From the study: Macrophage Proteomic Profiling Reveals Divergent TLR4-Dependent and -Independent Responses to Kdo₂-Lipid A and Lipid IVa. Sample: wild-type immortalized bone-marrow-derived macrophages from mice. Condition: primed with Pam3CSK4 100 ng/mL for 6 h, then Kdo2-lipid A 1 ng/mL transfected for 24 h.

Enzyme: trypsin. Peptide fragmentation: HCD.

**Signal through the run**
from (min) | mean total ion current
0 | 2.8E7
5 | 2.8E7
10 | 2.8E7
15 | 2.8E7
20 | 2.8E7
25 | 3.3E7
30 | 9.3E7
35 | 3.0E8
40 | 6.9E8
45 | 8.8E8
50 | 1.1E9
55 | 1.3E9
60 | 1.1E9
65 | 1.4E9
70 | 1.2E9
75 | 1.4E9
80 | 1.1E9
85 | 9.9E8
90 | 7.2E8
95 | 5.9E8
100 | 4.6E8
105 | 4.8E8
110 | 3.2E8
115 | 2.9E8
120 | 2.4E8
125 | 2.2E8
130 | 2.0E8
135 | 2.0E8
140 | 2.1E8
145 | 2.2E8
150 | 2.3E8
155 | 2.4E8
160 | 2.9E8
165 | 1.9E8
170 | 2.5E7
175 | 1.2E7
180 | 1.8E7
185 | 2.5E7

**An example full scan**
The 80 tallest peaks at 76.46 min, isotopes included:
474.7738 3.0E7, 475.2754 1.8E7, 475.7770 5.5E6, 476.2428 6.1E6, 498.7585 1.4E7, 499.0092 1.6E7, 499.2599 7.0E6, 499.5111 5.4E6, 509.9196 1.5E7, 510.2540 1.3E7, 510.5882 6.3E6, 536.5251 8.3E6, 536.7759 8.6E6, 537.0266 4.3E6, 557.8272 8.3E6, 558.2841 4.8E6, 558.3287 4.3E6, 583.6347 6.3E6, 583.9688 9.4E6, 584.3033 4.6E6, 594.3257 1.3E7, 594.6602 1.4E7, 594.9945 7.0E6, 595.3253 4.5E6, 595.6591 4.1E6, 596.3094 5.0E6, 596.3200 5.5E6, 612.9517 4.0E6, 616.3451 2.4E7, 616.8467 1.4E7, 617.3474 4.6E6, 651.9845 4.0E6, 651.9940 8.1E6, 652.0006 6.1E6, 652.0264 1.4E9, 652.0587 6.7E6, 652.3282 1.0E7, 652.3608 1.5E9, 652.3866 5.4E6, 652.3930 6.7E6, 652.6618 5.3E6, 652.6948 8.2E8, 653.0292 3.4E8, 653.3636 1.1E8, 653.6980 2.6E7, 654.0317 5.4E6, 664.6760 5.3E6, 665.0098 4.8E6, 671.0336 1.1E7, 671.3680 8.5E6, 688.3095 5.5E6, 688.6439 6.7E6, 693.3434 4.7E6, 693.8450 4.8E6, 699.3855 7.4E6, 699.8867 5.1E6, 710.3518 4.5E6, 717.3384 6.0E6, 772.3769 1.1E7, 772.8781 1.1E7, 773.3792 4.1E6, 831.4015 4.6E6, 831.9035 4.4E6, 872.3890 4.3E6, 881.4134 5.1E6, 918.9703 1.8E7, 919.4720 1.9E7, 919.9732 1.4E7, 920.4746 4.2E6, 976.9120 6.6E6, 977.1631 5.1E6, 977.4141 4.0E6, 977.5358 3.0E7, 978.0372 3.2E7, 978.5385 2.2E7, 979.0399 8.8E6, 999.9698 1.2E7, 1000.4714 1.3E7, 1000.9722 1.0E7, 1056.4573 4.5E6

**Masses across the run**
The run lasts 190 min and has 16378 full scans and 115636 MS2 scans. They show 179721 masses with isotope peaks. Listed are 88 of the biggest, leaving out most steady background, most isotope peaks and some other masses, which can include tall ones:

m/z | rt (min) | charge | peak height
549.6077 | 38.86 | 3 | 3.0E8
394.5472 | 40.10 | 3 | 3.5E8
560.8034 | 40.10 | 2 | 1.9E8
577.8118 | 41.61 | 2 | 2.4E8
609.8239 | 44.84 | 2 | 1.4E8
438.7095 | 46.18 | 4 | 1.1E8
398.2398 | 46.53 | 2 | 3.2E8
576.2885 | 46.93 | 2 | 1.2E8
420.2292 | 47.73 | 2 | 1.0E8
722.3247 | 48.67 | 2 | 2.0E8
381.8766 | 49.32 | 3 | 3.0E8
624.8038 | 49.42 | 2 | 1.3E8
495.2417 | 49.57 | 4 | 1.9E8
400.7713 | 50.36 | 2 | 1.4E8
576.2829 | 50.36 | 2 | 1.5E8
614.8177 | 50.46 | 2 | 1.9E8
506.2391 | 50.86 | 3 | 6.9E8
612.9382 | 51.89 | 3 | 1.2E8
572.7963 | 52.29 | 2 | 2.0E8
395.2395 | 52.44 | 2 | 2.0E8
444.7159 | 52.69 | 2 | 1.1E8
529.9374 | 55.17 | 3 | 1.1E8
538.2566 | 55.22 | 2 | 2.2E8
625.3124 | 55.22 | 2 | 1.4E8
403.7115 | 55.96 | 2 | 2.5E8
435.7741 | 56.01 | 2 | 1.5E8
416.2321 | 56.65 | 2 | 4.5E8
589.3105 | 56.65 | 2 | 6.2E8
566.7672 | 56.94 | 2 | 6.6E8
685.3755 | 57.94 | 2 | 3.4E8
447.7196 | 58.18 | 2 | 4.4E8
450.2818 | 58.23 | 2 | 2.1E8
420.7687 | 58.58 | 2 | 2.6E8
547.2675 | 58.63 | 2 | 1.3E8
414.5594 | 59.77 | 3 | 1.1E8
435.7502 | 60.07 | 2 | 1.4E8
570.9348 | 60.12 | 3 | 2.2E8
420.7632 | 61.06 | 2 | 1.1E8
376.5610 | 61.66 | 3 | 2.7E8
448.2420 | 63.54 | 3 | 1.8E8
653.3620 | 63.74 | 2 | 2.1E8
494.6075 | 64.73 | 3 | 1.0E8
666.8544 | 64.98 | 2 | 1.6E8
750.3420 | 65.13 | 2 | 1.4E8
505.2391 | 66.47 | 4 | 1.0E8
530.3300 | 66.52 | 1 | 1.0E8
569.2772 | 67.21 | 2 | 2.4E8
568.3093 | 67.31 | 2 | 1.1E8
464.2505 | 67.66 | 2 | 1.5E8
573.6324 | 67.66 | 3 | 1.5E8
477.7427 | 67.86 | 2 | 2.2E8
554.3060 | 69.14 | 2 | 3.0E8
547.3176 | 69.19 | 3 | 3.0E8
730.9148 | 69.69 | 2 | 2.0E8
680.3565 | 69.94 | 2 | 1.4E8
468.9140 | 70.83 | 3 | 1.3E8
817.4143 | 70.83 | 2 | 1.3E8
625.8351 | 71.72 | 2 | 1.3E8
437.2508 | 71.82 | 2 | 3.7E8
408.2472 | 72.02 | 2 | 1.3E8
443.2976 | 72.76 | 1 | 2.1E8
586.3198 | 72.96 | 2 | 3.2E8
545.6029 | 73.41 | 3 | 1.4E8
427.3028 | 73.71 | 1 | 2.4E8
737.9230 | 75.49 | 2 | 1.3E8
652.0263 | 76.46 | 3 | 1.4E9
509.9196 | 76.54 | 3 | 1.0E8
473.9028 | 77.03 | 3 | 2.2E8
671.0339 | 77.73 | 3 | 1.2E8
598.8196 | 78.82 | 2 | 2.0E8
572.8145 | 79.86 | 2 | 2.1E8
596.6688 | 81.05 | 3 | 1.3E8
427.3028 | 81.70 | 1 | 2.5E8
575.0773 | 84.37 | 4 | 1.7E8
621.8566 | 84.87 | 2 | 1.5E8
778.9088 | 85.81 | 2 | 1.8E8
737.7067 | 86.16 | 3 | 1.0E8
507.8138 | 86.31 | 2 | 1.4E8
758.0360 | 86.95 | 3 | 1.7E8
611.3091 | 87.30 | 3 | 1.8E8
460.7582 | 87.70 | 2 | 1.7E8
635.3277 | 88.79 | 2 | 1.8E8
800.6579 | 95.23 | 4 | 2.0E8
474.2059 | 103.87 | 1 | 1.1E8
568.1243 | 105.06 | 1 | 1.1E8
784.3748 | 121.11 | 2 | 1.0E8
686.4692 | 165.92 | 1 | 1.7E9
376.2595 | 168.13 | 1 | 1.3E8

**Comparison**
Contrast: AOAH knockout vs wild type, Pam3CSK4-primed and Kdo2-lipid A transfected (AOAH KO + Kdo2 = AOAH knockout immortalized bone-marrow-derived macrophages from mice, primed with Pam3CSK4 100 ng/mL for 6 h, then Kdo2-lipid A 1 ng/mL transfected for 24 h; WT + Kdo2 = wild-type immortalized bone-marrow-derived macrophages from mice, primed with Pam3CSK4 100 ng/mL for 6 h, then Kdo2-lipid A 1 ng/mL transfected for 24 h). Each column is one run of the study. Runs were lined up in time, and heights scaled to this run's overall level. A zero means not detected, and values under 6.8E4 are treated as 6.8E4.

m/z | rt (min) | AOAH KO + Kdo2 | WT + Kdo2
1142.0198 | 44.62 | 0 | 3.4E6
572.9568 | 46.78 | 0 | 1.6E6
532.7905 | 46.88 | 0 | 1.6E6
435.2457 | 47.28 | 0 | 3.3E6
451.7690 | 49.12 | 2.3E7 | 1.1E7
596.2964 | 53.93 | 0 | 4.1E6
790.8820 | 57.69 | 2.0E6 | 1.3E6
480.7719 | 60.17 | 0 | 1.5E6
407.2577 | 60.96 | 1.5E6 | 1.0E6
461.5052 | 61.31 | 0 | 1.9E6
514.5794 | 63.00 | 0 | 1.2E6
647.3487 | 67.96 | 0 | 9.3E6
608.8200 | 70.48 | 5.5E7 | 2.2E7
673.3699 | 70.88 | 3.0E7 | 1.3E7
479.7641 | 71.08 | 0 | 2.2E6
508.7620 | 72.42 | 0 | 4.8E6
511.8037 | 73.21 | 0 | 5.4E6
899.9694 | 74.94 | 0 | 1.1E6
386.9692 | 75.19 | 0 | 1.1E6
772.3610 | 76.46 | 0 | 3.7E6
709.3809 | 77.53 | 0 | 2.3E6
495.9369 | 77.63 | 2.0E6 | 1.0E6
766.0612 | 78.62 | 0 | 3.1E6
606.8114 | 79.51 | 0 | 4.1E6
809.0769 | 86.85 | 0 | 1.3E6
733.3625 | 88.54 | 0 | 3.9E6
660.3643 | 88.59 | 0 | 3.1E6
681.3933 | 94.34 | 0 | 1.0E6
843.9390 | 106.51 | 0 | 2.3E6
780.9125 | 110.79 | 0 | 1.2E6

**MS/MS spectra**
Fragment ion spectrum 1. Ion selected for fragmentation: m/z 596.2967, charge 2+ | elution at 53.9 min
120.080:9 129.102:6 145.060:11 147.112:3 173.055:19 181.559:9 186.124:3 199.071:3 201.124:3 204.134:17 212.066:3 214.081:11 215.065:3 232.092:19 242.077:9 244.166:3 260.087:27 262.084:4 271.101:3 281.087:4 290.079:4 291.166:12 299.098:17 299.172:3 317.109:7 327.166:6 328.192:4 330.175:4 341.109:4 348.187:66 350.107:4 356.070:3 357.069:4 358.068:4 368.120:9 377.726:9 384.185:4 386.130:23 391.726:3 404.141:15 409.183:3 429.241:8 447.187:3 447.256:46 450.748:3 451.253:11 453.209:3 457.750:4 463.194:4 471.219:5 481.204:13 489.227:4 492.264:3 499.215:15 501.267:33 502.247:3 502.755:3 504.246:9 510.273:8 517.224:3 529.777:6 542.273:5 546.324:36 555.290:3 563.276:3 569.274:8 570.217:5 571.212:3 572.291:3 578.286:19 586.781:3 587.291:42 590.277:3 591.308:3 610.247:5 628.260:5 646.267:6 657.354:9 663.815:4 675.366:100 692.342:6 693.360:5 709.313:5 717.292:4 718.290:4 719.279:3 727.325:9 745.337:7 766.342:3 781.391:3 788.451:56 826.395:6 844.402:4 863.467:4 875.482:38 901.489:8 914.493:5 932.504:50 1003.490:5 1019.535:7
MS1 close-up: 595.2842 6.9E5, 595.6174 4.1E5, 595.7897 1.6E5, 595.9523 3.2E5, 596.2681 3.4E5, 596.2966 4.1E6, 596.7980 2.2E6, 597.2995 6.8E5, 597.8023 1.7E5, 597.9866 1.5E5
Peptide: DGSGSIEVVGSGK [secure, 99%]
Protein: Interferon-activable protein 204 (Ifi204, P0DOV2)
Fragment ions:
mz,ion
147.112,y1
204.134,y2
291.166,y3
348.187,y4
447.256,y5
546.324,y6
675.366,y7
788.451,y8
875.482,y9
932.504,y10
1019.535,y11
510.273,y11++
173.055,b2
260.087,b3
317.109,b4
404.141,b5
517.224,b6
646.267,b7
745.337,b8
844.402,b9
129.102,y1-H2O
186.124,y2-H2O
330.175,y4-H2O
429.241,y5-H2O
657.354,y7-H2O
914.493,y10-H2O
457.750,y10-H2O++
501.267,y11-H2O++
529.777,y12-H2O++
242.077,b3-H2O
299.098,b4-H2O
386.130,b5-H2O
499.215,b6-H2O
628.260,b7-H2O
727.325,b8-H2O
826.395,b9-H2O
145.060,a2
232.092,a3
489.227,a6
587.291,parent-H2O++
201.124,internal SI

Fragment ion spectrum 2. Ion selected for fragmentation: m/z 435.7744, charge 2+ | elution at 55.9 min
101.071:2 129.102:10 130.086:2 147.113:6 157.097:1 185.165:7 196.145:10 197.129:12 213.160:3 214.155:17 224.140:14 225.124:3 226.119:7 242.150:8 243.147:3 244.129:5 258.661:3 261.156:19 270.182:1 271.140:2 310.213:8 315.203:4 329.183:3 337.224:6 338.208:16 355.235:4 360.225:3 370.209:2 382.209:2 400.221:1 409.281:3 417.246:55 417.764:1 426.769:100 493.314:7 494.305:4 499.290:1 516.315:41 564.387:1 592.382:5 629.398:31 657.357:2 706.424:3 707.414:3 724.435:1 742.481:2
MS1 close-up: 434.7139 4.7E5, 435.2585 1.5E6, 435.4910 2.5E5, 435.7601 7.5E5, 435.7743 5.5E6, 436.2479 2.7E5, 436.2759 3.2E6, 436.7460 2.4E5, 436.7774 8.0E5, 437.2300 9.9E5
Peptide: QLIVGVNK [secure, 98%]
Protein: Elongation factor 1-alpha 1 (Eef1a1, P10126) (or a close relative)
Fragment ions:
mz,ion
147.113,y1
261.156,y2
360.225,y3
417.246,y4
516.315,y5
258.661,y5++
629.398,y6
315.203,y6++
742.481,y7
242.150,b2
355.235,b3
724.435,b7
129.102,y1-H2O
130.086,y1-NH3
243.147,y2-H2O
244.129,y2-NH3
400.221,y4-NH3
499.290,y5-NH3
224.140,b2-H2O
225.124,b2-NH3
337.224,b3-H2O
338.208,b3-NH3
493.314,b5-H2O
592.382,b6-H2O
706.424,b7-H2O
707.414,b7-NH3
101.071,a1
214.155,a2
426.769,parent-H2O++
157.097,internal VG
185.165,internal IV-CO
213.160,internal IV
270.182,internal IVG
271.140,internal GVN
370.209,internal VGVN

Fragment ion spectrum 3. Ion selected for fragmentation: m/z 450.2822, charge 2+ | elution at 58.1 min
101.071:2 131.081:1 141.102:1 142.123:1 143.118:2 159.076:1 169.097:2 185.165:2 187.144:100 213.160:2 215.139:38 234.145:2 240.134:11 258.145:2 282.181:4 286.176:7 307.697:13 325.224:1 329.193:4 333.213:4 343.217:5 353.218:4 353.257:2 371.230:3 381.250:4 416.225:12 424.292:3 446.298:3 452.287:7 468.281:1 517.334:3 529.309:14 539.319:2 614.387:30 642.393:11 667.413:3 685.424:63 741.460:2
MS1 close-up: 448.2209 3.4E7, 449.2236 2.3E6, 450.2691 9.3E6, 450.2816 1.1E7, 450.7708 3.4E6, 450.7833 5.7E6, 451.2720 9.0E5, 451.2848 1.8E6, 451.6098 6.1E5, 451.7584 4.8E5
Peptide: TIAPALVSK [secure, 99%]
Protein: Alpha-enolase (Eno1, P17182)
Fragment ions:
mz,ion
234.145,y2
333.213,y3
446.298,y4
517.334,y5
614.387,y6
307.697,y6++
685.424,y7
343.217,y7++
215.139,b2
286.176,b3
667.413,y7-H2O
187.144,a2
141.102,internal AP-CO
169.097,internal AP
185.165,internal LV-CO
213.160,internal LV
240.134,internal APA
282.181,internal IAP
353.218,internal IAPA
381.250,internal PALV
468.281,internal PALVS
Likely also present: GTVLLSGPR (2+), giving b2 159.076, b3 258.145, y3 329.193, b4 371.230, y4 416.225, y5 529.309, y6 642.393, y7 741.460

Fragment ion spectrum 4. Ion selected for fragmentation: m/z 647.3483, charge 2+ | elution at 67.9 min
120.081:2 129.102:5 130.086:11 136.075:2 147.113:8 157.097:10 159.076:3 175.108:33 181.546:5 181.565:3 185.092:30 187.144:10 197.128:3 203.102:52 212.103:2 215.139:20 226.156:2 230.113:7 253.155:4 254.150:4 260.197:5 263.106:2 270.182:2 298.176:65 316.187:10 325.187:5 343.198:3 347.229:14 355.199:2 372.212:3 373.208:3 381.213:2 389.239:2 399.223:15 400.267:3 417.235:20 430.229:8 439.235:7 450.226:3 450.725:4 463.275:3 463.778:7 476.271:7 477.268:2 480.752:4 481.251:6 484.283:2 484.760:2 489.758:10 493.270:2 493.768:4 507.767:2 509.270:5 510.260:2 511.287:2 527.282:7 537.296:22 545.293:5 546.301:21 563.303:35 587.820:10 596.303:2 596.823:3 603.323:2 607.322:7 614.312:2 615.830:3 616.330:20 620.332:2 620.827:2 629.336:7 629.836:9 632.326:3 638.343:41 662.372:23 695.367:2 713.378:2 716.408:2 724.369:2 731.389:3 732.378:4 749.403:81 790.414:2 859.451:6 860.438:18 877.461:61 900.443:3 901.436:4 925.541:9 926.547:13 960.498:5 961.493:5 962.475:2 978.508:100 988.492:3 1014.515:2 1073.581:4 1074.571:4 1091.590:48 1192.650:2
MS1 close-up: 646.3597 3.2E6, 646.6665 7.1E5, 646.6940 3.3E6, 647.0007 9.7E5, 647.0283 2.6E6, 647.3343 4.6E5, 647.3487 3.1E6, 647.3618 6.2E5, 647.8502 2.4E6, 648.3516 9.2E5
Peptide: TTLTQSVSESLK [secure, 99%]
Protein: UMP-CMP kinase 2, mitochondrial (Cmpk2, Q3U5Q7)
Fragment ions:
mz,ion
147.113,y1
260.197,y2
347.229,y3
476.271,y4
563.303,y5
662.372,y6
749.403,y7
877.461,y8
439.235,y8++
978.508,y9
489.758,y9++
1091.590,y10
546.301,y10++
1192.650,y11
596.823,y11++
203.102,b2
316.187,b3
417.235,b4
545.293,b5
632.326,b6
731.389,b7
129.102,y1-H2O
130.086,y1-NH3
732.378,y7-NH3
859.451,y8-H2O
860.438,y8-NH3
430.229,y8-H2O++
960.498,y9-H2O
961.493,y9-NH3
480.752,y9-H2O++
1073.581,y10-H2O
1074.571,y10-NH3
537.296,y10-H2O++
587.820,y11-H2O++
185.092,b2-H2O
298.176,b3-H2O
399.223,b4-H2O
527.282,b5-H2O
614.312,b6-H2O
713.378,b7-H2O
175.108,a2
389.239,a4
638.343,parent-H2O++
187.144,internal TL-CO
197.128,internal TL-H2O
212.103,internal TQ-H2O
215.139,internal TL
230.113,internal TQ
325.187,internal LTQ-H2O
343.198,internal LTQ

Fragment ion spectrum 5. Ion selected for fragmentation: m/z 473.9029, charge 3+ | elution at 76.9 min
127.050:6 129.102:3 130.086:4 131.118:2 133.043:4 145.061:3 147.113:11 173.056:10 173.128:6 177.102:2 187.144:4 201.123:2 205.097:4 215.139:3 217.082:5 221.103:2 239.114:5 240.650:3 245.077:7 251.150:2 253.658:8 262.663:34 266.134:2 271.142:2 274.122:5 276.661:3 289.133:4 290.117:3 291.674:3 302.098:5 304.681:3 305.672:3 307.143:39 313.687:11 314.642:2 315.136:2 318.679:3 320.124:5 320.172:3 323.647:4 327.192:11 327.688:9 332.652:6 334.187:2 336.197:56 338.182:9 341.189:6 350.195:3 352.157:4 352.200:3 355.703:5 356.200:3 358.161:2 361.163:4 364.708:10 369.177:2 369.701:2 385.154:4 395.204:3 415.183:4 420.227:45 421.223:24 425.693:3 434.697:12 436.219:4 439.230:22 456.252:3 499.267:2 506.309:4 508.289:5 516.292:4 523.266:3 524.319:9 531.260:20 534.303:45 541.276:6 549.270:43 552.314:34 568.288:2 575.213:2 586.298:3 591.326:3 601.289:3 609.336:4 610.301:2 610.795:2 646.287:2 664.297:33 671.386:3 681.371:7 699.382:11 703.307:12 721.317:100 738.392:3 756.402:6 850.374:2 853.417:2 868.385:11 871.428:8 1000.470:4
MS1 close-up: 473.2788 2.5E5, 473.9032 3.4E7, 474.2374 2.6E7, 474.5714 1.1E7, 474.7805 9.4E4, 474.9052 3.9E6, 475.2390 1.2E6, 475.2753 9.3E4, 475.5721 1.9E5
Peptide: SLHTLFGDELC(cam)K [secure, 99%]
Protein: Albumin (ALB, P02769, Bos taurus), a common contaminant
Fragment ions:
mz,ion
147.113,y1
307.143,y2
420.227,y3
549.270,y4
664.297,y5
332.652,y5++
721.317,y6
361.163,y6++
868.385,y7
434.697,y7++
201.123,b2
338.182,b3
439.230,b4
552.314,b5
276.661,b5++
699.382,b6
350.195,b6++
756.402,b7
871.428,b8
436.219,b8++
1000.470,b9
129.102,y1-H2O
130.086,y1-NH3
289.133,y2-H2O
290.117,y2-NH3
531.260,y4-H2O
266.134,y4-H2O++
646.287,y5-H2O
323.647,y5-H2O++
703.307,y6-H2O
352.157,y6-H2O++
850.374,y7-H2O
425.693,y7-H2O++
601.289,y10-H2O++
320.172,b3-H2O
421.223,b4-H2O
534.303,b5-H2O
681.371,b6-H2O
341.189,b6-H2O++
738.392,b7-H2O
369.701,b7-H2O++
853.417,b8-H2O
173.128,a2
524.319,a5
671.386,a6
145.061,internal GD-CO
173.056,internal GD
177.102,internal FG-CO
187.144,internal TL-CO
205.097,internal FG
215.139,internal TL
217.082,internal DE-CO
221.103,internal HT-H2O
239.114,internal HT
245.077,internal DE
251.150,internal LH
274.122,internal LC(cam)
302.098,internal GDE
320.124,internal FGD
334.187,internal LHT-H2O
352.200,internal LHT
358.161,internal DEL
415.183,internal GDEL
499.267,internal HTLF
133.043,Imm-C(cam)

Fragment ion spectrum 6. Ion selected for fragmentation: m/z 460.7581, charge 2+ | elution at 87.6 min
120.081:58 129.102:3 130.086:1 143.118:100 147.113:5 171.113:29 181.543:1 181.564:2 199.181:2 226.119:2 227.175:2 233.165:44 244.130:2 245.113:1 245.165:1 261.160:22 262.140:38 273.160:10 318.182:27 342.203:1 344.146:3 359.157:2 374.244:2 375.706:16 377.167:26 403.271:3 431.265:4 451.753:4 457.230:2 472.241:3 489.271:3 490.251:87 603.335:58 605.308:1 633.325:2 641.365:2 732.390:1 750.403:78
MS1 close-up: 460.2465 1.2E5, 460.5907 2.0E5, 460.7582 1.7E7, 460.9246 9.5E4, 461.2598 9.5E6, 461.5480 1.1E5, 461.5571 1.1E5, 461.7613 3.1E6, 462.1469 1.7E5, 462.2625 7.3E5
Peptide: GLFIIDDK [secure, 99%]
Protein: Peroxiredoxin-1 (Prdx1, P35700) (or a close relative)
Fragment ions:
mz,ion
147.113,y1
262.140,y2
377.167,y3
490.251,y4
603.335,y5
750.403,y6
375.706,y6++
171.113,b2
318.182,b3
431.265,b4
129.102,y1-H2O
130.086,y1-NH3
244.130,y2-H2O
245.113,y2-NH3
359.157,y3-H2O
472.241,y4-H2O
732.390,y6-H2O
641.365,b6-H2O
143.118,a2
403.271,a4
451.753,parent-H2O++
199.181,internal II-CO
227.175,internal II
233.165,internal LF-CO
261.160,internal LF
342.203,internal IID
344.146,internal IDD
374.244,internal LFI
457.230,internal IIDD
489.271,internal FIID
120.081,Imm-F

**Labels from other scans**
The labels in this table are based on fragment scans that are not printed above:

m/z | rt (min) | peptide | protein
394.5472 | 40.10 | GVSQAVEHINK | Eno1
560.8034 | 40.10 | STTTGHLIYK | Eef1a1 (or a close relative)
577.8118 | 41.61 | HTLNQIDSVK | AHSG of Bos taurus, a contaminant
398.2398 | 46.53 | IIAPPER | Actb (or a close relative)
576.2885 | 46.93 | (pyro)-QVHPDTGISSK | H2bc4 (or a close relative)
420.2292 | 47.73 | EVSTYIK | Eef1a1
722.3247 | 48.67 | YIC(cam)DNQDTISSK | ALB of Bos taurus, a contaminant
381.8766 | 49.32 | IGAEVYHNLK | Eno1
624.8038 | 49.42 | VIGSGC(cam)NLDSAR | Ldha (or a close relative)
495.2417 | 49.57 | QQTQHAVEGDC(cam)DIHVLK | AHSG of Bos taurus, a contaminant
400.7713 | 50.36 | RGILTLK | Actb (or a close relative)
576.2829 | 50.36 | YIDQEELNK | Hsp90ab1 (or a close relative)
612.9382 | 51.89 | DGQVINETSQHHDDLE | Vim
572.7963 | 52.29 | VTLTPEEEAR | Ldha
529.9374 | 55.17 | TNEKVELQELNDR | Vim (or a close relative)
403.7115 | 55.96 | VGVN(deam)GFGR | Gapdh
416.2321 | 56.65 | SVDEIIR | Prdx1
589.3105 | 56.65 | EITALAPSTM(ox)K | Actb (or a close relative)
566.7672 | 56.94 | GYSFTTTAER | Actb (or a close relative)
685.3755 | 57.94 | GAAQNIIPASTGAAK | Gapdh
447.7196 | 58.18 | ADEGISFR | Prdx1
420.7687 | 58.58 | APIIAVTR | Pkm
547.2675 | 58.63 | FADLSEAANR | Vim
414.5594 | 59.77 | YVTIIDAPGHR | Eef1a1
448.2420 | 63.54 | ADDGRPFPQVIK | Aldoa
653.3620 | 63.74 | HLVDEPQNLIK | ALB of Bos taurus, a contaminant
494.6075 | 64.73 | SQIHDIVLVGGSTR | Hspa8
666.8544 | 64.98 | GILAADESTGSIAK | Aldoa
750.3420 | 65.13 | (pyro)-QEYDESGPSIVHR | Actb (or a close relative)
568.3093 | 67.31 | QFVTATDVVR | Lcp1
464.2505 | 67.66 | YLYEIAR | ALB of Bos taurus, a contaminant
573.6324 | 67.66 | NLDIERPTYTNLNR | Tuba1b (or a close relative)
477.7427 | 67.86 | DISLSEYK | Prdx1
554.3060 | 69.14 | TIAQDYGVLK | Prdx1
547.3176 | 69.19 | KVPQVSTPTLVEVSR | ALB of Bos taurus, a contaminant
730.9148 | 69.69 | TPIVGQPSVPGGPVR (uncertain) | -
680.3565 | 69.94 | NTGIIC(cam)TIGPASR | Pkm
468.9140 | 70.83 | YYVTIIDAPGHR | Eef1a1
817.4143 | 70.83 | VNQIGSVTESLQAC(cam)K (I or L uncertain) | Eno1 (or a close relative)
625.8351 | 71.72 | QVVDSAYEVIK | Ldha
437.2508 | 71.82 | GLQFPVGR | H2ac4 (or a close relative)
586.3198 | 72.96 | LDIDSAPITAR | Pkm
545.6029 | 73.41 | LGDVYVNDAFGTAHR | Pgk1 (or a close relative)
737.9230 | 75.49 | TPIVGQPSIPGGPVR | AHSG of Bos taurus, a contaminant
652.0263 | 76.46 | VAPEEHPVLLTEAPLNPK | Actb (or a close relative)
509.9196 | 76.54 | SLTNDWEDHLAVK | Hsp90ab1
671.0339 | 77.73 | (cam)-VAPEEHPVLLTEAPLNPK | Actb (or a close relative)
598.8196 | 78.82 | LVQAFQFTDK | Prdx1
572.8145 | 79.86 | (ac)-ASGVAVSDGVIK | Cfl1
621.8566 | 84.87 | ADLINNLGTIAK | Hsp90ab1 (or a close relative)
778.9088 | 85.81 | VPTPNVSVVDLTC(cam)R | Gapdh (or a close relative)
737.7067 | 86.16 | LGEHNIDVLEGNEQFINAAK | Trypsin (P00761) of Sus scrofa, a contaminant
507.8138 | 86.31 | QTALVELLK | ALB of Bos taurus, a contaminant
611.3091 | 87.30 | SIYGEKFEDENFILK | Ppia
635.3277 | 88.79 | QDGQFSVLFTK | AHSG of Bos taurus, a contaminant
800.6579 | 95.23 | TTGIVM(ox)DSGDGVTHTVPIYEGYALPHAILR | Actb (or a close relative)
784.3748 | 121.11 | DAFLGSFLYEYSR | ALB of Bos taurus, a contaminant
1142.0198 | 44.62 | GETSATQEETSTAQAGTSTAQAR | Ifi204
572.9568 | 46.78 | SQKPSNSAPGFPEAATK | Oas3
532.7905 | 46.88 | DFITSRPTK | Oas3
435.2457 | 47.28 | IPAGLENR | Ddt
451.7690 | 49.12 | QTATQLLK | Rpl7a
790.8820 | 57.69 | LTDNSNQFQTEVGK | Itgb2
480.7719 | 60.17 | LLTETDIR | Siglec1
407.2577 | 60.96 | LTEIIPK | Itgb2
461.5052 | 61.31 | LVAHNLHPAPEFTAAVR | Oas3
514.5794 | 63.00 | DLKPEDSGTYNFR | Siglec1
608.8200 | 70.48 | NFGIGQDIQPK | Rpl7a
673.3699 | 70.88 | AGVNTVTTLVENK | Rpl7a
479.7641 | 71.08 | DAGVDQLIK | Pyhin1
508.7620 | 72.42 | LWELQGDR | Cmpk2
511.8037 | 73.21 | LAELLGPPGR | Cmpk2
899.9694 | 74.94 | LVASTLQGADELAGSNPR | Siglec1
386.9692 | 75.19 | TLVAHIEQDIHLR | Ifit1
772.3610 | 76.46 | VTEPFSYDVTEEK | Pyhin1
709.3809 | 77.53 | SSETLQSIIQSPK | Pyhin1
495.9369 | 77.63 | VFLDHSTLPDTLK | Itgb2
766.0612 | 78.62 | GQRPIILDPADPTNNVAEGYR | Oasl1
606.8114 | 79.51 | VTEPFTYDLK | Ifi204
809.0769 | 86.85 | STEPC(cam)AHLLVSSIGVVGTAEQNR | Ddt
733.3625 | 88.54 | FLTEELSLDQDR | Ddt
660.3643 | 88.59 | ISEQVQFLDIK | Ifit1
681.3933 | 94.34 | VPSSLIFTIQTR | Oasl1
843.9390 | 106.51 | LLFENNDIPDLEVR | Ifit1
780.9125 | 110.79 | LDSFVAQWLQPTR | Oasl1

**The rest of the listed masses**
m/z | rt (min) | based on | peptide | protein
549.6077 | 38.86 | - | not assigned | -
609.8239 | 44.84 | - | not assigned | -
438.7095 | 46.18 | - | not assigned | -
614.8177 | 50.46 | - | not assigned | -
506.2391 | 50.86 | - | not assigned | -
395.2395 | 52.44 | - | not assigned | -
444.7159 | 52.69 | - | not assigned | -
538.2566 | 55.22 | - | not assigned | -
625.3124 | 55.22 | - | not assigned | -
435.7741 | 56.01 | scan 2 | QLIVGVNK | Eef1a1 (or a close relative)
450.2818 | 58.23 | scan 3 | TIAPALVSK | Eno1
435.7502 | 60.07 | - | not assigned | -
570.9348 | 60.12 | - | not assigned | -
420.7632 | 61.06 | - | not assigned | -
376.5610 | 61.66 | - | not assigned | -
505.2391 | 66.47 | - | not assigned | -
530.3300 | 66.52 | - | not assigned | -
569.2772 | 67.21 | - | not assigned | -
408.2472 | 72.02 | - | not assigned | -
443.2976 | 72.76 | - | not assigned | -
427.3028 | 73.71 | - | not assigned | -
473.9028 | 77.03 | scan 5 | SLHTLFGDELC(cam)K | ALB of Bos taurus, a contaminant
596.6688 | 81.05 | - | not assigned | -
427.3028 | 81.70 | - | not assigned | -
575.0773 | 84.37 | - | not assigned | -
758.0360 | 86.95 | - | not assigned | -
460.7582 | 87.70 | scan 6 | GLFIIDDK | Prdx1 (or a close relative)
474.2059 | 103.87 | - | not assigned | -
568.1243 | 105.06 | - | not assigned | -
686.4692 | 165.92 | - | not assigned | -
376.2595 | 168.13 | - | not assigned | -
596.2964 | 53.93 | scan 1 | DGSGSIEVVGSGK | Ifi204
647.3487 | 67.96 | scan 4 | TTLTQSVSESLK | Cmpk2

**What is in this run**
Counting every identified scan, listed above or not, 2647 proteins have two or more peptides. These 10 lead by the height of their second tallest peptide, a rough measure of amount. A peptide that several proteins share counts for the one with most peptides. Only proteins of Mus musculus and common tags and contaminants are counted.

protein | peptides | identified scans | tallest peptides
Actin, cytoplasmic 1 (Actb, P60710) | 70 | 159 | 1.4E9 8.0E8 6.6E8
Peroxiredoxin-1 (Prdx1, P35700) | 36 | 73 | 4.5E8 4.4E8 3.3E8
Albumin (ALB, P02769, Bos taurus), a common contaminant | 71 | 179 | 3.2E8 3.0E8 2.7E8
Alpha-enolase (Eno1, P17182) | 44 | 119 | 3.5E8 3.0E8 2.1E8
Pyruvate kinase PKM (Pkm, P52480) | 58 | 128 | 3.2E8 2.6E8 2.3E8
Glyceraldehyde-3-phosphate dehydrogenase (Gapdh, P16858) | 40 | 102 | 3.4E8 2.5E8 1.8E8
Elongation factor 1-alpha 1 (Eef1a1, P10126) | 35 | 68 | 3.6E8 2.5E8 1.9E8
Alpha-2-HS-glycoprotein (AHSG, P12763, Bos taurus), a common contaminant | 20 | 64 | 2.4E8 1.9E8 1.8E8
Heat shock cognate 71 kDa protein (Hspa8, P63017) | 57 | 124 | 2.7E8 1.6E8 1.2E8
Fructose-bisphosphate aldolase A (Aldoa, P05064) | 34 | 81 | 1.8E8 1.6E8 7.1E7

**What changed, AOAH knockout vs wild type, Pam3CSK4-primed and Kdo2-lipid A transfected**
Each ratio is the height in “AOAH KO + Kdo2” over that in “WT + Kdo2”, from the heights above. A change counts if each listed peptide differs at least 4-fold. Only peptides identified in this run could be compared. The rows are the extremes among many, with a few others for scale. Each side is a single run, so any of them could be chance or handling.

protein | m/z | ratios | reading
Large ribosomal subunit protein eL8 (Rpl7a, P12970) | 608.8200, 673.3699, 451.7690 | 2.5, 2.3, 2.1 | not clearly different
Integrin beta-2 (Itgb2, P11835) | 790.8820, 495.9369, 407.2577 | 1.54, 2, 1.5 | not clearly different
Sialoadhesin (Siglec1, Q62230) | 480.7719, 514.5794, 899.9694 | under 0.045, under 0.057, under 0.062 | less in AOAH KO + Kdo2, where it was not detected
2'-5'-oligoadenylate synthase-like protein 1 (Oasl1, Q8VI94) | 766.0612, 780.9125, 681.3933 | under 0.022, under 0.057, under 0.068 | less in AOAH KO + Kdo2, where it was not detected
2'-5'-oligoadenylate synthase 3 (Oas3, Q8VI93) | 461.5052, 532.7905, 572.9568 | under 0.036, under 0.043, under 0.043 | less in AOAH KO + Kdo2, where it was not detected
Pyrin and HIN domain-containing protein 1 (Pyhin1, Q8BV49) | 772.3610, 709.3809, 479.7641 | under 0.018, under 0.03, under 0.031 | less in AOAH KO + Kdo2, where it was not detected
Antiviral innate immune response effector IFIT1 (Ifit1, Q64282) | 660.3643, 843.9390, 386.9692 | under 0.022, under 0.03, under 0.062 | less in AOAH KO + Kdo2, where it was not detected
D-dopachrome decarboxylase (Ddt, O35215) | 733.3625, 435.2457, 809.0769 | under 0.017, under 0.021, under 0.052 | less in AOAH KO + Kdo2, where it was not detected
Interferon-activable protein 204 (Ifi204, P0DOV2) | 596.2964, 606.8114, 1142.0198 | under 0.017, under 0.017, under 0.02 | less in AOAH KO + Kdo2, where it was not detected
UMP-CMP kinase 2, mitochondrial (Cmpk2, Q3U5Q7) | 647.3487, 511.8037, 508.7620 | under 0.0073, under 0.013, under 0.014 | less in AOAH KO + Kdo2, where it was not detected

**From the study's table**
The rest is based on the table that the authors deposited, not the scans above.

## Proteome changes in immortalized mouse macrophages primed with Pam3CSK4 and then transfected with Kdo2-lipid A [1-162 of 975]

Immortalized mouse bone-marrow-derived macrophages were primed for 6 hours with the TLR2 agonist Pam3CSK4 and then transfected with 1 ng/mL Kdo2-lipid A for a further 24 hours. They were compared with unstimulated cells. This two-step protocol is used to activate the caspase-11 (non-canonical) inflammasome, which senses cytosolic lipid A. The comparison captures the combined effects of priming and cytosolic lipid A.

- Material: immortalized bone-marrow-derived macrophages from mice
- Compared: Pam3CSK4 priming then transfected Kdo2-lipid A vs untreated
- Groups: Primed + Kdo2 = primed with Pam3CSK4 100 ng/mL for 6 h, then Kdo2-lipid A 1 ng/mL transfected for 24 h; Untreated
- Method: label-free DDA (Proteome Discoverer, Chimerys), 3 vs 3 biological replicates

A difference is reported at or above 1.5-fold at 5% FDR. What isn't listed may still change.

Of 4231 proteins tested, 458 were higher and 517 lower in “Primed + Kdo2” than in “Untreated”.

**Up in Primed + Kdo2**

| gene name | accession | description | fold | q |
| --- | --- | --- | --- | --- |
| Saa3 | P04918 | Serum amyloid A-3 protein | 72-fold | 0.0002 |
| Cpd | O89001 | Carboxypeptidase D | 28-fold | 0.04 |
| Isg20 | Q9JL16 | Interferon-stimulated gene 20 kDa protein | 19-fold | 0.0002 |
| Ifit1 | Q64282 | Antiviral innate immune response effector IFIT1 | 19-fold | 1e-05 |
| Ifit2 | Q64112 | Interferon-induced protein with tetratricopeptide repeats 2 | 19-fold | 4e-05 |
| Pyhin1 | Q8BV49 | Pyrin and HIN domain-containing protein 1 | 16-fold | 4e-06 |
| Gbp7 | Q91Z40 | Guanylate-binding protein 7 | 16-fold | 0.0001 |
| Igtp | Q9DCE9 | Immunity-related GTPase family M protein 3 | 14-fold | 0.0005 |
| Acod1 | P54987 | Cis-aconitate decarboxylase | 13-fold | 2e-06 |
| Upp1 | P52624 | Uridine phosphorylase 1 | 10-fold | 0.002 |
| Aoah | O35298 | Acyloxyacyl hydrolase | 10-fold | 0.02 |
| Pstpip2 | Q99M15 | Proline-serine-threonine phosphatase-interacting protein 2 | 9.6-fold | 0.002 |
| Cmc2 | Q8K199 | COX assembly mitochondrial protein 2 homolog | 9.5-fold | 0.002 |
| Il1b | P10749 | Interleukin-1 beta | 8.5-fold | 0.0002 |
| Dok3 | Q9QZK7 | Docking protein 3 | 8.1-fold | 0.001 |
| Ube2d2 | P62838 | Ubiquitin-conjugating enzyme E2 D2 | 8-fold | 0.005 |
| Glrx | Q9QUH0 | Glutaredoxin-1 | 7.9-fold | 2e-06 |
| Arglu1 | Q3UL36 | Arginine and glutamate-rich protein 1 | 7.5-fold | 0.006 |
| S100a6 | P14069 | Protein S100-A6 | 7.4-fold | 3e-06 |
| Tdrd7 | Q8K1H1 | Tudor domain-containing protein 7 | 7.3-fold | 0.04 |
| Mettl1 | Q9Z120 | tRNA (guanine-N(7)-)-methyltransferase | 7.1-fold | 0.003 |
| Cmpk2 | Q3U5Q7 | UMP-CMP kinase 2, mitochondrial | 7-fold | 2e-06 |
| Isg15 | Q64339 | Ubiquitin-like protein ISG15 | 6.6-fold | 5e-05 |
| Trmt10a | Q8C1Z8 | tRNA methyltransferase 10 homolog A | 6.5-fold | 0.002 |
| Ifih1 | Q8R5F7 | Interferon-induced helicase C domain-containing protein 1 | 6.2-fold | 1e-05 |
| Slc15a3 | Q8BPX9 | Solute carrier family 15 member 3 | 6.1-fold | 0.004 |
| Oasl1 | Q8VI94 | 2'-5'-oligoadenylate synthase-like protein 1 | 6-fold | 0.0003 |
| Nlrc4 | Q3UP24 | NLR family CARD domain-containing protein 4 | 5.8-fold | 0.01 |
| Akt1s1 | Q9D1F4 | Proline-rich AKT1 substrate 1 | 5.8-fold | 0.002 |
| Dpcd | Q8BPA8 | Protein DPCD | 5.7-fold | 0.002 |
| Diaph2 | O70566 | Protein diaphanous homolog 2 | 5.7-fold | 0.01 |
| Adrm1 | Q9JKV1 | Proteasomal ubiquitin receptor ADRM1 | 5.5-fold | 7e-05 |
| Kctd12 | Q6WVG3 | BTB/POZ domain-containing protein KCTD12 | 5.4-fold | 1e-05 |
| Il1rn | P25085 | Interleukin-1 receptor antagonist protein | 5.4-fold | 8e-05 |
| Coro2a | Q8C0P5 | Coronin-2A | 5.2-fold | 0.001 |
| Ptma | P26350 | Prothymosin alpha | 5.1-fold | 3e-05 |
| Phip | Q8VDD9 | PH-interacting protein | 5-fold | 0.009 |
| Mlkl | Q9D2Y4 | Mixed lineage kinase domain-like protein | 5-fold | 1e-05 |
| Rpn2 | Q9DBG6 | Dolichyl-diphosphooligosaccharide--protein glycosyltransferase subunit 2 | 4.9-fold | 0.03 |
| Ell | O08856 | RNA polymerase II elongation factor ELL | 4.6-fold | 0.02 |

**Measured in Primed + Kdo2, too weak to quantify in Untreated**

| gene | accession | description | replicates detected |
| --- | --- | --- | --- |
| Ccl2 | P10148 | C-C motif chemokine 2 | 3/3 |
| Irak3 | Q8K4B2 | Interleukin-1 receptor-associated kinase 3 | 3/3 |
| Tgtp2 | Q3T9E4 | T-cell-specific guanine nucleotide triphosphate-binding protein 2 | 3/3 |
| Hmmr | Q00547 | Hyaluronan mediated motility receptor | 3/3 |
| Cxcl10 | P17515 | C-X-C motif chemokine 10 | 3/3 |
| Aptx | Q7TQC5 | Aprataxin | 3/3 |
| Tubb2b | Q9CWF2 | Tubulin beta-2B chain | 3/3 |
| Nckap5l | Q6GQX2 | Nck-associated protein 5-like | 3/3 |
| Mtmr2 | Q9Z2D1 | Phosphatidylinositol-3,5-bisphosphate 3-phosphatase MTMR2 | 3/3 |
| Zbp1 | Q9QY24 | Z-DNA-binding protein 1 | 3/3 |
| Trafd1 | Q3UDK1 | TRAF-type zinc finger domain-containing protein 1 | 3/3 |
| Usp18 | Q9WTV6 | Ubl carboxyl-terminal hydrolase 18 | 3/3 |
| Dctn5 | Q9QZB9 | Dynactin subunit 5 | 3/3 |
| Itch | Q8C863 | E3 ubiquitin-protein ligase Itchy | 3/3 |
| Pilra | Q2YFS3 | Paired immunoglobulin-like type 2 receptor alpha | 3/3 |
| Il1a | P01582 | Interleukin-1 alpha | 3/3 |
| Mical3 | Q8CJ19 | [F-actin]-monooxygenase MICAL3 | 3/3 |
| Eaf1 | Q9D4C5 | ELL-associated factor 1 | 3/3 |
| Gm12250 | Q0GUM3 | Interferon-gamma-inducible GTPase 10 | 3/3 |
| Bacc1 | Q9DCT6 | BPTF-associated chromatin complex component 1 | 3/3 |
| Zfp36 | P22893 | mRNA decay activator protein ZFP36 | 3/3 |
| Pfkfb2 | P70265 | 6-phosphofructo-2-kinase/fructose-2,6-bisphosphatase 2 | 3/3 |
| Zmym4 | A2A791 | Zinc finger MYM-type protein 4 | 3/3 |
| Chek1 | O35280 | Serine/threonine-protein kinase Chk1 | 3/3 |
| Tnfrsf1b | P25119 | Tumor necrosis factor receptor superfamily member 1B | 3/3 |
| Gtpbp2 | Q3UJK4 | GTP-binding protein 2 | 3/3 |
| Serpinb2 | P12388 | Plasminogen activator inhibitor 2, macrophage | 3/3 |
| Atp6v0a2 | P15920 | V-type proton ATPase 116 kDa subunit a 2 | 3/3 |
| Septin10 | Q8C650 | Septin-10 | 3/3 |
| Tia1 | P52912 | Cytotoxic granule associated RNA binding protein TIA1 | 3/3 |
| Cacul1 | Q8R0X2 | CDK2-associated and cullin domain-containing protein 1 | 3/3 |
| Otud5 | Q3U2S4 | OTU domain-containing protein 5 | 3/3 |
| Gdap2 | Q9DBL2 | Ganglioside-induced differentiation-associated protein 2 | 3/3 |
| Med19 | Q8C1S0 | Mediator of RNA polymerase II transcription subunit 19 | 3/3 |
| Zcchc9 | Q8R1J3 | Zinc finger CCHC domain-containing protein 9 | 3/3 |
| Ccdc97 | Q9DBT3 | Coiled-coil domain-containing protein 97 | 3/3 |
| Mif4gd | Q3UBZ5 | MIF4G domain-containing protein | 3/3 |
| Secisbp2l | Q6A098 | Selenocysteine insertion sequence-binding protein 2-like | 3/3 |
| Znf787 | Q8BIF9 | Zinc finger protein 787 | 3/3 |
| Crtc3 | Q91X84 | CREB-regulated transcription coactivator 3 | 3/3 |
| Nudt1 | P53368 | Oxidized purine nucleoside triphosphate hydrolase | 3/3 |

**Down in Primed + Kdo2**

| gene | accession | name | fold | q |
| --- | --- | --- | --- | --- |
| Clec10a | P49300 | C-type lectin domain family 10 member A | 14-fold | 4e-05 |
| Lrrc58 | Q3UGP9 | Leucine-rich repeat-containing protein 58 | 12-fold | 0.0009 |
| Acsf3 | Q3URE1 | Malonate--CoA ligase ACSF3, mitochondrial | 11-fold | 0.01 |
| Ndrg2 | Q9QYG0 | Protein NDRG2 | 9.8-fold | 0.0009 |
| Ndufs4 | Q9CXZ1 | NADH dehydrogenase [ubiquinone] iron-sulfur protein 4, mitochondrial | 9.8-fold | 0.008 |
| Sars2 | Q9JJL8 | Serine--tRNA ligase, mitochondrial | 9.8-fold | 0.002 |
| Pola1 | P33609 | DNA polymerase alpha catalytic subunit | 7.9-fold | 0.0004 |
| Alcam | Q61490 | CD166 antigen | 7.7-fold | 0.001 |
| Znf830 | Q8R1N0 | Zinc finger protein 830 | 7.4-fold | 0.001 |
| Wdhd1 | P59328 | WD repeat and HMG-box DNA-binding protein 1 | 7.3-fold | 0.0002 |
| Timm50 | Q9D880 | Mitochondrial import inner membrane translocase subunit TIM50 | 7.3-fold | 0.01 |
| Dcaf5 | Q80T85 | DDB1- and CUL4-associated factor 5 | 7.2-fold | 0.04 |
| Ndufa9 | Q9DC69 | NADH dehydrogenase [ubiquinone] 1 alpha subcomplex subunit 9, mitochondrial | 6.3-fold | 0.0005 |
| Kdm5c | P41230 | Lysine-specific demethylase 5C | 6.1-fold | 0.005 |
| Mob4 | Q6PEB6 | MOB-like protein phocein | 6-fold | 0.04 |
| Plau | P06869 | Urokinase-type plasminogen activator | 5.9-fold | 5e-05 |
| Thtpa | Q8JZL3 | Thiamine-triphosphatase | 5.7-fold | 0.004 |
| Tsfm | Q9CZR8 | Elongation factor Ts, mitochondrial | 5.5-fold | 0.005 |
| Map2k7 | Q8CE90 | Dual specificity mitogen-activated protein kinase kinase 7 | 5.5-fold | 0.001 |
| Emb | P21995 | Embigin | 5.3-fold | 0.0003 |
| Shcbp1 | Q9Z179 | SHC SH2 domain-binding protein 1 | 5.2-fold | 0.003 |
| Fuca1 | Q99LJ1 | Tissue alpha-L-fucosidase | 5.2-fold | 0.003 |
| Atp5pd | Q9DCX2 | ATP synthase peripheral stalk subunit d, mitochondrial | 5.1-fold | 0.0001 |
| Klhl9 | Q6ZPT1 | Kelch-like protein 9 | 5-fold | 0.002 |
| Pex7 | P97865 | Peroxisomal targeting signal 2 receptor | 5-fold | 0.005 |
| Pccb | Q99MN9 | Propionyl-CoA carboxylase beta chain, mitochondrial | 5-fold | 0.004 |
| Ly9 | Q01965 | T-lymphocyte surface antigen Ly-9 | 5-fold | 0.03 |
| Taf6l | Q8R2K4 | TAF6-like RNA polymerase II p300/CBP-associated factor-associated factor 65 kDa subunit 6L | 4.9-fold | 0.03 |
| Mrps10 | Q80ZK0 | Small ribosomal subunit protein uS10m | 4.8-fold | 0.05 |
| Mtdh | Q80WJ7 | Protein LYRIC | 4.7-fold | 0.006 |
| Slc25a12 | Q8BH59 | Electrogenic aspartate/glutamate antiporter SLC25A12, mitochondrial | 4.7-fold | 0.01 |
| Tp53bp1 | P70399 | TP53-binding protein 1 | 4.7-fold | 0.02 |
| Mrpl14 | Q9D1I6 | Large ribosomal subunit protein uL14m | 4.6-fold | 0.007 |
| Bnip3 | O55003 | BCL2/adenovirus E1B 19 kDa protein-interacting protein 3 | 4.5-fold | 0.002 |
| Nme4 | Q9WV84 | Nucleoside diphosphate kinase, mitochondrial | 4.4-fold | 0.003 |
| Kif11 | Q6P9P6 | Kinesin-like protein KIF11 | 4.3-fold | 0.005 |
| Ifi205a | Q8CGE8 | Interferon-activable protein 205-A | 4.3-fold | 0.01 |
| Tmlhe | Q91ZE0 | Trimethyllysine dioxygenase, mitochondrial | 4.2-fold | 0.04 |
| Hps5 | P59438 | BLOC-2 complex member HPS5 | 4.1-fold | 0.01 |
| Ndufs1 | Q91VD9 | NADH-ubiquinone oxidoreductase 75 kDa subunit, mitochondrial | 4.1-fold | 3e-06 |

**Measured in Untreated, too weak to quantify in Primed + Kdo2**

| gene | accession | description | replicates detected |
| --- | --- | --- | --- |
| Slc38a7 | Q8BWH0 | Sodium-coupled neutral amino acid transporter 7 | 3/3 |
| Q922M7 | Q922M7 | Ashwin | 3/3 |
| Hpgd | Q8VCC1 | 15-hydroxyprostaglandin dehydrogenase [NAD(+)] | 3/3 |
| Dcaf8 | Q8N7N5 | DDB1- and CUL4-associated factor 8 | 3/3 |
| Mrpl47 | Q8K2Y7 | Large ribosomal subunit protein uL29m | 3/3 |
| Med12 | A2AGH6 | Mediator of RNA polymerase II transcription subunit 12 | 3/3 |
| E2f4 | Q8R0K9 | Transcription factor E2F4 | 3/3 |
| Pofut1 | Q91ZW2 | GDP-fucose protein O-fucosyltransferase 1 | 3/3 |
| Nsd2 | Q8BVE8 | Histone-lysine N-methyltransferase NSD2 | 3/3 |
| Stx6 | Q9JKK1 | Syntaxin-6 | 3/3 |
| Tmod1 | P49813 | Tropomodulin-1 | 3/3 |
| Syngr1 | O55100 | Synaptogyrin-1 | 3/3 |
| Eif4ebp2 | P70445 | Eukaryotic translation initiation factor 4E-binding protein 2 | 3/3 |
| P4ha2 | Q60716 | Prolyl 4-hydroxylase subunit alpha-2 | 3/3 |
| Mrps7 | Q80X85 | Small ribosomal subunit protein uS7m | 3/3 |
| Sfxn1 | Q99JR1 | Sideroflexin-1 | 3/3 |
| Unc93b1 | Q8VCW4 | Protein unc-93 homolog B1 | 3/3 |
| Cks1b | P61025 | Cyclin-dependent kinases regulatory subunit 1 | 3/3 |
| Arid4b | A2CG63 | AT-rich interactive domain-containing protein 4B | 3/3 |
| Pam16 | Q9CQV1 | Mitochondrial import inner membrane translocase subunit TIM16 | 3/3 |
| Tubgcp6 | G5E8P0 | Gamma-tubulin complex component 6 | 3/3 |
| Nfatc1 | O88942 | Nuclear factor of activated T-cells, cytoplasmic 1 | 3/3 |
| Pex3 | Q9QXY9 | Peroxisomal biogenesis factor 3 | 3/3 |
| Rbfa | Q6P3B9 | Putative ribosome-binding factor A, mitochondrial | 3/3 |
| Gas6 | Q61592 | Growth arrest-specific protein 6 | 3/3 |
| Ftsj1 | Q8CBC7 | tRNA (cytidine(32)/guanosine(34)-2'-O)-methyltransferase | 3/3 |
| Rmdn1 | Q9DCV4 | Regulator of microtubule dynamics protein 1 | 3/3 |
| Mrrf | Q9D6S7 | Ribosome-recycling factor, mitochondrial | 3/3 |
| Unc119b | Q8C4B4 | Protein unc-119 homolog B | 3/3 |
| Rxrb | P28704 | Retinoic acid receptor RXR-beta | 3/3 |
| Rdh13 | Q8CEE7 | Retinol dehydrogenase 13 | 3/3 |
| Mrpl23 | O35972 | Large ribosomal subunit protein uL23m | 3/3 |
| Hras | Q61411 | GTPase HRas | 3/3 |
| Trub1 | Q8C0D0 | Pseudouridylate synthase TRUB1 | 3/3 |
| Ndufb5 | Q9CQH3 | NADH dehydrogenase [ubiquinone] 1 beta subcomplex subunit 5, mitochondrial | 3/3 |
| Apobec1 | P51908 | C->U-editing enzyme APOBEC-1 | 3/3 |
| Zmat3 | O54836 | Zinc finger matrin-type protein 3 | 3/3 |
| Dctd | Q8K2D6 | Deoxycytidylate deaminase | 3/3 |
| Arrdc1 | Q99KN1 | Arrestin domain-containing protein 1 | 3/3 |
| Eef2k | O08796 | Eukaryotic elongation factor 2 kinase | 3/3 |
| Polr3e | Q9CZT4 | DNA-directed RNA polymerase III subunit RPC5 | 3/3 |

A broad interferon response dominates: ISG15, IFIT1 and IFIT2, ISG20, GBP7, MDA5 and Oasl1 rise, and CXCL10, ZBP1, USP18 and CCL2 are detected only in stimulated cells. IL-1β, NLRC4 and acyloxyacyl hydrolase (AOAH, the enzyme that removes secondary acyl chains from lipid A) also increase. Several respiratory-chain proteins, mitochondrial translation proteins and a mitochondrial import protein (Ndufs4, Ndufa9, Atp5pd, Sars2, Tsfm, Timm50) decrease.